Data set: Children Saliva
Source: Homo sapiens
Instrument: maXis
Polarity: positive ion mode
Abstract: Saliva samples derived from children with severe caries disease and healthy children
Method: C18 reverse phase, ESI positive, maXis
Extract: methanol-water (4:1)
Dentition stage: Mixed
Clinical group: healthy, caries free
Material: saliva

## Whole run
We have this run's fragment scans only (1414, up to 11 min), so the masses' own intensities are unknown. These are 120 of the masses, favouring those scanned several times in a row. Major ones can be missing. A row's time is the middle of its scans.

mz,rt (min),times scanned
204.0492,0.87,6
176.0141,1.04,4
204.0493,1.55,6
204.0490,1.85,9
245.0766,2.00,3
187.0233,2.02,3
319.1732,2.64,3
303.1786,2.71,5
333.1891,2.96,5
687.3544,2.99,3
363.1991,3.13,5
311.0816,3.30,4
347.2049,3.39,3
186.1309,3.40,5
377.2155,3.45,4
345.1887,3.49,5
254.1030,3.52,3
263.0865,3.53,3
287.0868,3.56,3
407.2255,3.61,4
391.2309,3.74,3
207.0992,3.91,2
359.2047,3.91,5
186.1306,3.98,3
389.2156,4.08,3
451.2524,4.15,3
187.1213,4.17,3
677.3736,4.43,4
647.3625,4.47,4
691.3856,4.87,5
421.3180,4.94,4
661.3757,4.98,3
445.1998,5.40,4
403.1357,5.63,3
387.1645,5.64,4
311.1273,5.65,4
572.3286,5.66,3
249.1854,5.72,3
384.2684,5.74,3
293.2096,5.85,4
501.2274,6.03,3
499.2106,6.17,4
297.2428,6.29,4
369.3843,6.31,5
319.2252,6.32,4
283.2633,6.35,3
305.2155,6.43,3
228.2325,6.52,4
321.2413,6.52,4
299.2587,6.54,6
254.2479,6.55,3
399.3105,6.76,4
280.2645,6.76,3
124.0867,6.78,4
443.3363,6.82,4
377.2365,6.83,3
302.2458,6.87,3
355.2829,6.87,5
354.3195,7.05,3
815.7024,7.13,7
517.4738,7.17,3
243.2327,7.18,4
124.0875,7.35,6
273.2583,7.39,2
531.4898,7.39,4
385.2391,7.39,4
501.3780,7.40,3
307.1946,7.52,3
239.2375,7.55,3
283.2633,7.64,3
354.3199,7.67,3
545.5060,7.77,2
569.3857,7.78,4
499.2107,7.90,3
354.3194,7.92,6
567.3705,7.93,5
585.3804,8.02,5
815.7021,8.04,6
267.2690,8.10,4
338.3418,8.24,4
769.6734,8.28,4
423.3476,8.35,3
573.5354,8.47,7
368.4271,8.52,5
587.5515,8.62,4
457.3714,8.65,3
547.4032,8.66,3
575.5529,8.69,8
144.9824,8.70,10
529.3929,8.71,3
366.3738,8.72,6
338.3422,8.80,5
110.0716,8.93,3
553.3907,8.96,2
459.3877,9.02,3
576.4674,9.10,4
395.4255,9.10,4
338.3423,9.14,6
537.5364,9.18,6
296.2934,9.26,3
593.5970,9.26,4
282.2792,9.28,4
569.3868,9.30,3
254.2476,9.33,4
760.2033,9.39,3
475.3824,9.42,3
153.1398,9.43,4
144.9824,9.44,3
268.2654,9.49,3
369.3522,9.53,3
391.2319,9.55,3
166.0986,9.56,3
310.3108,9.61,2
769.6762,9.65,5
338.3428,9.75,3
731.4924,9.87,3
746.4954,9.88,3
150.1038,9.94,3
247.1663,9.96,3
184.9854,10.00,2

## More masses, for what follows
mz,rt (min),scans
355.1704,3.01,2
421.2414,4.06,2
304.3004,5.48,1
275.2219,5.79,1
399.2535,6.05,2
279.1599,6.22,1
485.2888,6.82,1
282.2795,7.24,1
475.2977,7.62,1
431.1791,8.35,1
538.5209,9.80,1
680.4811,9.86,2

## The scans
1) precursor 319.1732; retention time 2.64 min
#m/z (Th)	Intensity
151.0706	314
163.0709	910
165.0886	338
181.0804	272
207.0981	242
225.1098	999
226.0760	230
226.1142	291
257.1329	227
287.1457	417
Tentatively COCN(CO)c1nc(NCO)nc(N(COC)COC)n1 or a related isomer (C11H22N6O5, [M+H]+). (p = 0.51).
Fragment ions:
- 151.0706 C4H11N2O4+
- 163.0709 C5H11N2O4+
- 165.0886 C6H9N6+
- 225.1098 C8H13N6O2+
- 287.1457 C10H19N6O4+
Ranked candidates for C11H22N6O5 [M+H]+:
- COCN(CO)c1nc(NCO)nc(N(COC)COC)n1 (29%)
- COCNc1nc(N(CO)COC)nc(N(CO)COC)n1 (24%)
- not listed (47%)

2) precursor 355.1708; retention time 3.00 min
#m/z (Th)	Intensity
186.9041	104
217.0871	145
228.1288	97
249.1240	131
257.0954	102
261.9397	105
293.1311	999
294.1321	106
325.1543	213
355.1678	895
Tentatively COCNc1nc(N(CO)COC)nc(N(COC)COC)n1 or a related isomer (C12H24N6O5, [M+Na]+). Another ion of the same compound would help confirm this. (p = 0.51).
Fragment ions:
- 228.1288 C5H18N5O5+
- 257.0954 C6H14N6NaO4+
- 293.1311 C10H18N6NaO3+
- 355.1678 C12H24N6NaO5+ precursor

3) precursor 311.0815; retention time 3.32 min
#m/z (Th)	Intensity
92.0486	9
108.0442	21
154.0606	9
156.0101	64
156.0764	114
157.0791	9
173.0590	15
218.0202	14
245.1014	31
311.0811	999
[M+H]+, C12H14N4O4S, COc1cc(NS(=O)(=O)c2ccc(N)cc2)nc(OC)n1, Sulfadimethoxine [level 2].
Fragment ions:
- 92.0486 C6H6N+ (*c1ccc(N)cc1)
- 108.0442 C6H6NO+
- 154.0606 C6H8N3O2+ (*Nc1cc(OC)nc(OC)n1)
- 156.0764 C6H10N3O2+ (*Nc1cc(OC)nc(OC)n1)
- 245.1014 C12H13N4O2+
- 311.0811 C12H15N4O4S+ precursor

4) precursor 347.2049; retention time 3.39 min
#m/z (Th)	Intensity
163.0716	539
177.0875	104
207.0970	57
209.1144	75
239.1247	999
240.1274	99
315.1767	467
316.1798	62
Tentatively COCNc1nc(N(COC)COC)nc(N(COC)COC)n1 (C13H26N6O5, [M+H]+). (p = 0.68).
Fragment ions:
- 207.0970 C7H15N2O5+
- 209.1144 C7H17N2O5+
- 239.1247 C11H17N3O3+•
- 315.1767 C12H23N6O4+
Ranked candidates for C13H26N6O5 [M+H]+:
- COCNc1nc(N(COC)COC)nc(N(COC)COC)n1 (68%)
- not listed (32%)

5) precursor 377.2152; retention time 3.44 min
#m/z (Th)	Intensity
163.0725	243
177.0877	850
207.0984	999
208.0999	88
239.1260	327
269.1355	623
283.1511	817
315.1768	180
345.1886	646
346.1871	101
C14H28N6O6, [M+H]+: COCN(CO)c1nc(N(COC)COC)nc(N(COC)COC)n1 or an isomer (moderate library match).
Fragment ions:
- 163.0725 C6H7N6+
- 269.1355 C12H19N3O4+•
- 283.1511 C11H19N6O3+

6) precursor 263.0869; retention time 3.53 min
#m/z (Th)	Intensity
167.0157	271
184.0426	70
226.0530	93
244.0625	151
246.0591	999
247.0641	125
Likely 4-(2-acetamidoethyl)benzenesulfonyl fluoride, CC(=O)NCCc1ccc(S(=O)(=O)F)cc1 (C10H12FNO3S, [M+NH4]+). (p = 0.74). Class: Benzene and substituted derivatives.
Fragment ions:
- 167.0157 C8H7O2S+
- 246.0591 C10H13FNO3S+
Ranked candidates for C10H12FNO3S [M+NH4]+:
- 4-(2-acetamidoethyl)benzenesulfonyl fluoride, CC(=O)NCCc1ccc(S(=O)(=O)F)cc1 (74%)
- not listed (26%)

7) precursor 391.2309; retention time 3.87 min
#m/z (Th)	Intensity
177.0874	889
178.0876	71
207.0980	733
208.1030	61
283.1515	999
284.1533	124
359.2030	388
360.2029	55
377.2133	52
Neutral formula C15H30N6O6 ([M+H]+); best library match Hexa(methoxymethyl)melamine, SMILES COCN(COC)c1nc(N(COC)COC)nc(N(COC)COC)n1.
Fragment ions:
- 283.1515 C13H21N3O4+•
- 359.2030 C14H27N6O5+
- 377.2133 C14H29N6O6+

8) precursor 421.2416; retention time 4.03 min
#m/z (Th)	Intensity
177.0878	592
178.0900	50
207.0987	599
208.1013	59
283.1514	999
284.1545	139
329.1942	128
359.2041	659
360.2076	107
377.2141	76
Likely COCOCN(COC)c1nc(N(COC)COC)nc(N(COC)COC)n1 (C16H32N6O7, [M+H]+). (p = 0.74).
Fragment ions:
- 283.1514 C10H23N2O7+
- 359.2041 C14H27N6O5+ (*CN(COC)c1nc(N(COC)COC)nc(N(COC)COC)n1)
- 377.2141 C14H29N6O6+
Ranked candidates for C16H32N6O7 [M+H]+:
- COCOCN(COC)c1nc(N(COC)COC)nc(N(COC)COC)n1 (74%)
- not listed (26%)

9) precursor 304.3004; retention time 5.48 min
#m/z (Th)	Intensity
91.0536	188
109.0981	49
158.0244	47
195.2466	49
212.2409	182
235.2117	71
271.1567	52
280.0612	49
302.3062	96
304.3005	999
Likely Benzododecinium, CCCCCCCCCCCC[N+](C)(C)Cc1ccccc1 or a close isomer (C21H38N, [M]+).

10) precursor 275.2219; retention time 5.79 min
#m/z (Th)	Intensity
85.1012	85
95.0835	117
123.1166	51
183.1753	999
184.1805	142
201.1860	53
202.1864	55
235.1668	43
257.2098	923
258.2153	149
Tentatively the lipid MG 12:0 (C15H30O4, [M+H]+). This scan alone may not settle the call. (p = 0.51).
Fragment ions:
- 85.1012 C6H13+
- 123.1166 C9H15+
- 183.1753 C12H23O+
- 201.1860 C12H25O2+
- 257.2098 C15H29O3+

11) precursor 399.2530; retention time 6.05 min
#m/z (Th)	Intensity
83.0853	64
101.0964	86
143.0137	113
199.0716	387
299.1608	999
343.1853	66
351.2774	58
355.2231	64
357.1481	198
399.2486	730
Formula C18H39O7P, ion [M+H]+. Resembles Tri(butoxyethyl)phosphate (O(CCCC)CCOP(=O)(OCCOCCCC)OCCOCCCC) but not peak for peak; possibly an isomer. Could also be CCCCOC(C)OP(=O)(OC(C)OCCCC)OC(C)OCCCC.
Fragment ions:
- 83.0853 C6H11+
- 101.0964 C6H13O+
- 199.0716 C6H16O5P+
- 299.1608 C12H28O6P+
- 399.2486 C18H40O7P+ precursor

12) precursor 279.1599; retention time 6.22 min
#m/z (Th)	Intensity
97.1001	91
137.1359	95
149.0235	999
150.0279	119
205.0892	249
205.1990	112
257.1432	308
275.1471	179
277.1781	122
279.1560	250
Tentatively Dibutyl phthalate, CCCCOC(=O)c1ccccc1C(=O)OCCCC or a related isomer (C16H22O4, [M+H]+).

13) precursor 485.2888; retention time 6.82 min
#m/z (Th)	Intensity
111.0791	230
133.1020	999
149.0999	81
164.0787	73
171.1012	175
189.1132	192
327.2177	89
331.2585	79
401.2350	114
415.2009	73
Likely CCCc1ccc(C2OC(C(O)CO)C3OC(c4ccc(CCC)cc4)OC(CCC)C3O2)cc1 (C29H40O6, [M+H]+). (p = 0.84).
Fragment ions:
- 133.1020 C10H13+
- 171.1012 C9H15O3+
- 189.1132 C9H17O4+
- 327.2177 C18H31O5+
Ranked candidates for C29H40O6 [M+H]+:
- CCCc1ccc(C2OC(C(O)CO)C3OC(c4ccc(CCC)cc4)OC(CCC)C3O2)cc1 (84%)
- not listed (16%)

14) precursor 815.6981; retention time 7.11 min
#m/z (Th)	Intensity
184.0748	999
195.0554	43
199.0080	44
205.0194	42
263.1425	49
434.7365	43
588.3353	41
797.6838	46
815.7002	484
Level 3: SM 42:1;O2 | C47H95N2O6P | [M+H]+.
Fragment ions:
- 184.0748 C12H10NO+
- 263.1425 C19H19O+
- 797.6838 C47H94N2O5P+
- 815.7002 C47H96N2O6P+ precursor

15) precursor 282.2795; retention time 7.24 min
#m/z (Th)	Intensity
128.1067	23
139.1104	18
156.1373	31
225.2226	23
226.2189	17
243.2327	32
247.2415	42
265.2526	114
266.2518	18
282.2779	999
Tentatively the lipid FA 18:1 amide (C18H35NO, [M+H]+). (p = 0.57).
Fragment ions:
- 128.1067 C7H14NO+
- 156.1373 C9H18NO+
- 225.2226 C15H29O+
- 247.2415 C18H31+
- 265.2526 C18H33O+
- 282.2779 C18H36NO+ precursor

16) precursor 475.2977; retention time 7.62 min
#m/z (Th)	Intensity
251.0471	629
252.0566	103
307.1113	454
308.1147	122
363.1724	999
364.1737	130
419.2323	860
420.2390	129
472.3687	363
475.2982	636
Tentatively bis(2,4-ditert-butylphenyl) hydrogen phosphate, CC(C)(C)c1ccc(OP(=O)(O)Oc2ccc(C(C)(C)C)cc2C(C)(C)C)c(C(C)(C)C)c1 (C28H43O4P, [M+H]+). (p = 0.55).
Fragment ions:
- 251.0471 C12H12O4P+
- 307.1113 C16H20O4P+
- 363.1724 C20H28O4P+
- 419.2323 C24H36O4P+
- 475.2982 C28H44O4P+ precursor
Ranked candidates for C28H43O4P [M+H]+:
- bis(2,4-ditert-butylphenyl) hydrogen phosphate, CC(C)(C)c1ccc(OP(=O)(O)Oc2ccc(C(C)(C)C)cc2C(C)(C)C)c(C(C)(C)C)c1 (55%)
- bis(3,5-ditert-butylphenyl) hydrogen phosphate, CC(C)(C)c1cc(OP(=O)(O)Oc2cc(C(C)(C)C)cc(C(C)(C)C)c2)cc(C(C)(C)C)c1 (4%)
- not listed (41%)

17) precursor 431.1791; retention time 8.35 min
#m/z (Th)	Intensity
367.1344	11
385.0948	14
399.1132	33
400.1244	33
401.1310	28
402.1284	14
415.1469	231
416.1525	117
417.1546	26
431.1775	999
Tentatively CC(C)(C)c1ccc2oc(-c3ccc(-c4nc5cc(C(C)(C)C)ccc5o4)s3)nc2c1 (C26H26N2O2S, [M+H]+). (p = 0.55).
Fragment ions:
- 401.1310 C24H21N2O2S+
- 415.1469 C25H23N2O2S+
- 416.1525 C25H24N2O2S+•
- 431.1775 C26H27N2O2S+ precursor
Ranked candidates for C26H26N2O2S [M+H]+:
- CC(C)(C)c1ccc2oc(-c3ccc(-c4nc5cc(C(C)(C)C)ccc5o4)s3)nc2c1 (55%)
- CC1(C)CCN2CCC(C)(C)c3c2c1cc1cc(-c2nc4ccccc4s2)c(=O)oc31 (5%)
- not listed (40%)

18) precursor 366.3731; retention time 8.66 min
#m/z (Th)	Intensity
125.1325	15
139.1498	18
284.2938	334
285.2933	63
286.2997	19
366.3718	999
Likely N-cyclohexyloctadecanamide, CCCCCCCCCCCCCCCCCC(=O)NC1CCCCC1 or a close isomer (C24H47NO, [M+H]+). This scan alone may not settle the call. (p = 0.73).
Fragment ions:
- 125.1325 C9H17+
- 284.2938 C18H38NO+
- 366.3718 C24H48NO+ precursor

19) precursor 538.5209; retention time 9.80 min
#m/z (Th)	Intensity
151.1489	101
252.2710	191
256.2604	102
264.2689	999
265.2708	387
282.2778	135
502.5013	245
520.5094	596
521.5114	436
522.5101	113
The fragments point to ceramide: Cer 18:1;O2/16:0, C34H67NO3, [M+H]+.
Fragment ions:
- 151.1489 C11H19+
- 264.2689 C18H34N+
- 282.2778 C18H36NO+
- 502.5013 C34H64NO+
- 520.5094 C34H66NO2+

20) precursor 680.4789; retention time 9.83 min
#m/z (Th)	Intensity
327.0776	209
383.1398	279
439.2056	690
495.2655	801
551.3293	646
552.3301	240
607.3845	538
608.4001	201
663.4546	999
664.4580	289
Likely Tris(2,4-di-tert-butylphenyl)phosphate, CC(C)(C)c1ccc(OP(=O)(Oc2ccc(C(C)(C)C)cc2C(C)(C)C)Oc2ccc(C(C)(C)C)cc2C(C)(C)C)c(C(C)(C)C)c1 (C42H63O4P, [M+NH4]+). (p = 0.78).
Fragment ions:
- 327.0776 C18H16O4P+
- 383.1398 C22H24O4P+
- 439.2056 C26H32O4P+
- 495.2655 C30H40O4P+
- 551.3293 C34H48O4P+
- 608.4001 C38H57O4P+•
- 663.4546 C42H64O4P+
Ranked candidates for C42H63O4P [M+NH4]+:
- Tris(2,4-di-tert-butylphenyl)phosphate, CC(C)(C)c1ccc(OP(=O)(Oc2ccc(C(C)(C)C)cc2C(C)(C)C)Oc2ccc(C(C)(C)C)cc2C(C)(C)C)c(C(C)(C)C)c1 (78%)
- not listed (22%)

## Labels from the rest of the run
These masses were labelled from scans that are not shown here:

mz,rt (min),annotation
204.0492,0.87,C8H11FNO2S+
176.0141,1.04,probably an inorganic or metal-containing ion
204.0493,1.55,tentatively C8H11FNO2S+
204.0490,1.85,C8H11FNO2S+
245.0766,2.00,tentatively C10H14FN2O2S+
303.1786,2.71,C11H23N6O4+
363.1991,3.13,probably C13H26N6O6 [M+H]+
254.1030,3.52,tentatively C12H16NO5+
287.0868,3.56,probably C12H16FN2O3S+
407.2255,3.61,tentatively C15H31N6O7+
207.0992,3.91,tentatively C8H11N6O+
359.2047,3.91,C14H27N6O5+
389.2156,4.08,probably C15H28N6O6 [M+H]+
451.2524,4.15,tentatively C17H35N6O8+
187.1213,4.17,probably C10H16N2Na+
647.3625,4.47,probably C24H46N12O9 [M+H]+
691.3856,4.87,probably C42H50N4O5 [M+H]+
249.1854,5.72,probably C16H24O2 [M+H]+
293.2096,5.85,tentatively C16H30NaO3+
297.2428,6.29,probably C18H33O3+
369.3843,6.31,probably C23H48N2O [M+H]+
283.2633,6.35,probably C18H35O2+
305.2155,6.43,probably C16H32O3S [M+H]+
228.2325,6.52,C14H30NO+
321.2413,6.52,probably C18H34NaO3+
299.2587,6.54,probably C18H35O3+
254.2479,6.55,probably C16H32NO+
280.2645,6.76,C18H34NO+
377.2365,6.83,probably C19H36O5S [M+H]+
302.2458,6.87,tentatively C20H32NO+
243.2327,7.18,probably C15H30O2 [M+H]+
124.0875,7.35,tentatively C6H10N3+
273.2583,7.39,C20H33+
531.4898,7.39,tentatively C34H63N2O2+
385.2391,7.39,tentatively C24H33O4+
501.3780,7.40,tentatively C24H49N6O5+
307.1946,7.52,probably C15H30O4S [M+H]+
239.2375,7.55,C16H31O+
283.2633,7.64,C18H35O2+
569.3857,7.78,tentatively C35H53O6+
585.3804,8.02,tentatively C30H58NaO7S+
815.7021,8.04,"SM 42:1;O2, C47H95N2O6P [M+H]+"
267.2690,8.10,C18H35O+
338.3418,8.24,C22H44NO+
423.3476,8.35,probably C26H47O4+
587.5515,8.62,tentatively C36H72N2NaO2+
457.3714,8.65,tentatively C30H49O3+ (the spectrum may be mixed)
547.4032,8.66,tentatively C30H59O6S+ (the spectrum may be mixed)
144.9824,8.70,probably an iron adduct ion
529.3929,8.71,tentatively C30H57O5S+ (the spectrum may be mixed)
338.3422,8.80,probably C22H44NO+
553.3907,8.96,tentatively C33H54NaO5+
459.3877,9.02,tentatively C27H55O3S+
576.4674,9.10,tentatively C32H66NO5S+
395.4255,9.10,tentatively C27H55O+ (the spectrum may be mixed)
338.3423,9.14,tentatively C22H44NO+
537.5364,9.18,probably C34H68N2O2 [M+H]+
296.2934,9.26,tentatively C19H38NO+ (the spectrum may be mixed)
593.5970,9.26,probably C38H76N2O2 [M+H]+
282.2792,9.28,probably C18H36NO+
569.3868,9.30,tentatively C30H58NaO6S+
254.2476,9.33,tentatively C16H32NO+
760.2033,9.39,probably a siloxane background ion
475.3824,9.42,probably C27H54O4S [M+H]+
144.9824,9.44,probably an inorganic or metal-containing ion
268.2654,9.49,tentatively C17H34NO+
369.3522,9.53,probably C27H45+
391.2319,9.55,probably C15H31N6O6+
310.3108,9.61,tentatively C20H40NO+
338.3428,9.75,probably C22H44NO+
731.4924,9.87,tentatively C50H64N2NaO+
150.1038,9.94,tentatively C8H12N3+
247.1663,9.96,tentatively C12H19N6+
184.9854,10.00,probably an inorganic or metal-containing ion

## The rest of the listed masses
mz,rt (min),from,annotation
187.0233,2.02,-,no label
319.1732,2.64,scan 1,"tentatively COCN(CO)c1nc(NCO)nc(N(COC)COC)n1 or an isomer, C11H22N6O5 [M+H]+, usually a lab contaminant"
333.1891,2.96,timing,"probably [M+H]+ of the molecule that gives 355.1704 (tentatively COCNc1nc(N(CO)COC)nc(N(COC)COC)n1 or an isomer), usually a lab contaminant"
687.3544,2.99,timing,"probably [2M+Na]+ of the molecule that gives 355.1704 (tentatively COCNc1nc(N(CO)COC)nc(N(COC)COC)n1 or an isomer), usually a lab contaminant"
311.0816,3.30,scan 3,"putatively Sulfadimethoxine, C12H14N4O4S [M+H]+, often an added standard"
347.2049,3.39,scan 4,"tentatively COCNc1nc(N(COC)COC)nc(N(COC)COC)n1, C13H26N6O5 [M+H]+, usually a lab contaminant"
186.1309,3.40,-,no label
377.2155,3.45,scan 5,"tentatively COCN(CO)c1nc(N(COC)COC)nc(N(COC)COC)n1 or an isomer, C14H28N6O6 [M+H]+, usually a lab contaminant"
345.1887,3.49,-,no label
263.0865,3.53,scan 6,"likely 4-(2-acetamidoethyl)benzenesulfonyl fluoride, C10H12FNO3S [M+NH4]+"
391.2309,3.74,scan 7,"putatively Hexa(methoxymethyl)melamine, C15H30N6O6 [M+H]+, usually a lab contaminant"
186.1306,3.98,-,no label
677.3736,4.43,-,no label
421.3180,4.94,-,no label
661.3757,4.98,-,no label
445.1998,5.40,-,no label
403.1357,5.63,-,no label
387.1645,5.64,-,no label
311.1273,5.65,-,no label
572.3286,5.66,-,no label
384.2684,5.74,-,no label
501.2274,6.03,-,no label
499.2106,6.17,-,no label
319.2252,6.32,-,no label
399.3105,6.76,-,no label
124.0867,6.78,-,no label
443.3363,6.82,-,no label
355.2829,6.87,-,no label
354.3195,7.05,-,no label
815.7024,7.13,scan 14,"SM 42:1;O2, C47H95N2O6P [M+H]+"
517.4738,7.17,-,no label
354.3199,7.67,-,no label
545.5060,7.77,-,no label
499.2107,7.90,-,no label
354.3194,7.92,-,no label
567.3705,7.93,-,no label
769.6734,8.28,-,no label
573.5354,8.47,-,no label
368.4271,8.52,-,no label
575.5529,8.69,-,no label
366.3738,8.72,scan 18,"likely N-cyclohexyloctadecanamide or an isomer, C24H47NO [M+H]+, usually a lab contaminant"
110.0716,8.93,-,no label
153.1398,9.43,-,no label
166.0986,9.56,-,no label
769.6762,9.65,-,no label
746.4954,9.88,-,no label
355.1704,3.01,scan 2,"tentatively COCNc1nc(N(CO)COC)nc(N(COC)COC)n1 or an isomer, C12H24N6O5 [M+Na]+, usually a lab contaminant"
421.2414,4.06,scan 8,"likely COCOCN(COC)c1nc(N(COC)COC)nc(N(COC)COC)n1, C16H32N6O7 [M+H]+, usually a lab contaminant"
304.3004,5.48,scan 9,"likely Benzododecinium or an isomer, C21H38N [M]+, usually a lab contaminant"
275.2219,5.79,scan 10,"tentatively MG 12:0, C15H30O4 [M+H]+"
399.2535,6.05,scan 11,"tentatively Tri(butoxyethyl)phosphate or an isomer, C18H39O7P [M+H]+, usually a lab contaminant"
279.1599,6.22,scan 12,"tentatively Dibutyl phthalate or an isomer, C16H22O4 [M+H]+, usually a lab contaminant"
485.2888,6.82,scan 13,"likely CCCc1ccc(C2OC(C(O)CO)C3OC(c4ccc(CCC)cc4)OC(CCC)C3O2)cc1, C29H40O6 [M+H]+"
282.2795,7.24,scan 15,"tentatively FA 18:1 amide, C18H35NO [M+H]+, usually a lab contaminant"
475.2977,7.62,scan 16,"tentatively bis(2,4-ditert-butylphenyl) hydrogen phosphate, C28H43O4P [M+H]+, usually a lab contaminant"
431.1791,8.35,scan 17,"tentatively CC(C)(C)c1ccc2oc(-c3ccc(-c4nc5cc(C(C)(C)C)ccc5o4)s3)nc2c1, C26H26N2O2S [M+H]+, usually a lab contaminant"
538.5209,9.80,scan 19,"Cer 18:1;O2/16:0, C34H67NO3 [M+H]+"
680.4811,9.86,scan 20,"likely Tris(2,4-di-tert-butylphenyl)phosphate, C42H63O4P [M+NH4]+, usually a lab contaminant"

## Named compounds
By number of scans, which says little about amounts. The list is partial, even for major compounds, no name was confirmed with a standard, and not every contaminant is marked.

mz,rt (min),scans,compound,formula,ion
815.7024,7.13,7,SM 42:1;O2,C47H95N2O6P,[M+H]+
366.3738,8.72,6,"likely N-cyclohexyloctadecanamide or an isomer, usually a lab contaminant",C24H47NO,[M+H]+
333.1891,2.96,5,"tentatively COCNc1nc(N(CO)COC)nc(N(COC)COC)n1 or an isomer, usually a lab contaminant",C12H24N6O5,probably [M+H]+
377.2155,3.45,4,"tentatively COCN(CO)c1nc(N(COC)COC)nc(N(COC)COC)n1 or an isomer, usually a lab contaminant",C14H28N6O6,[M+H]+
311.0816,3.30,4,"putatively Sulfadimethoxine, often an added standard",C12H14N4O4S,[M+H]+
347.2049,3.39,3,"tentatively COCNc1nc(N(COC)COC)nc(N(COC)COC)n1, usually a lab contaminant",C13H26N6O5,[M+H]+
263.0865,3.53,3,likely 4-(2-acetamidoethyl)benzenesulfonyl fluoride,C10H12FNO3S,[M+NH4]+
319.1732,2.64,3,"tentatively COCN(CO)c1nc(NCO)nc(N(COC)COC)n1 or an isomer, usually a lab contaminant",C11H22N6O5,[M+H]+
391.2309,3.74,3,"putatively Hexa(methoxymethyl)melamine, usually a lab contaminant",C15H30N6O6,[M+H]+
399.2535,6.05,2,"tentatively Tri(butoxyethyl)phosphate or an isomer, usually a lab contaminant",C18H39O7P,[M+H]+
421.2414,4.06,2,"likely COCOCN(COC)c1nc(N(COC)COC)nc(N(COC)COC)n1, usually a lab contaminant",C16H32N6O7,[M+H]+
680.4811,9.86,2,"likely Tris(2,4-di-tert-butylphenyl)phosphate, usually a lab contaminant",C42H63O4P,[M+NH4]+
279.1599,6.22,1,"tentatively Dibutyl phthalate or an isomer, usually a lab contaminant",C16H22O4,[M+H]+
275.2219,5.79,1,tentatively MG 12:0,C15H30O4,[M+H]+
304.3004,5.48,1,"likely Benzododecinium or an isomer, usually a lab contaminant",C21H38N,[M]+
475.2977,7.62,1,"tentatively bis(2,4-ditert-butylphenyl) hydrogen phosphate, usually a lab contaminant",C28H43O4P,[M+H]+
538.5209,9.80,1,Cer 18:1;O2/16:0,C34H67NO3,[M+H]+
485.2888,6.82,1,likely CCCc1ccc(C2OC(C(O)CO)C3OC(c4ccc(CCC)cc4)OC(CCC)C3O2)cc1,C29H40O6,[M+H]+
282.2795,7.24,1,"tentatively FA 18:1 amide, usually a lab contaminant",C18H35NO,[M+H]+
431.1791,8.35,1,"tentatively CC(C)(C)c1ccc2oc(-c3ccc(-c4nc5cc(C(C)(C)C)ccc5o4)s3)nc2c1, usually a lab contaminant",C26H26N2O2S,[M+H]+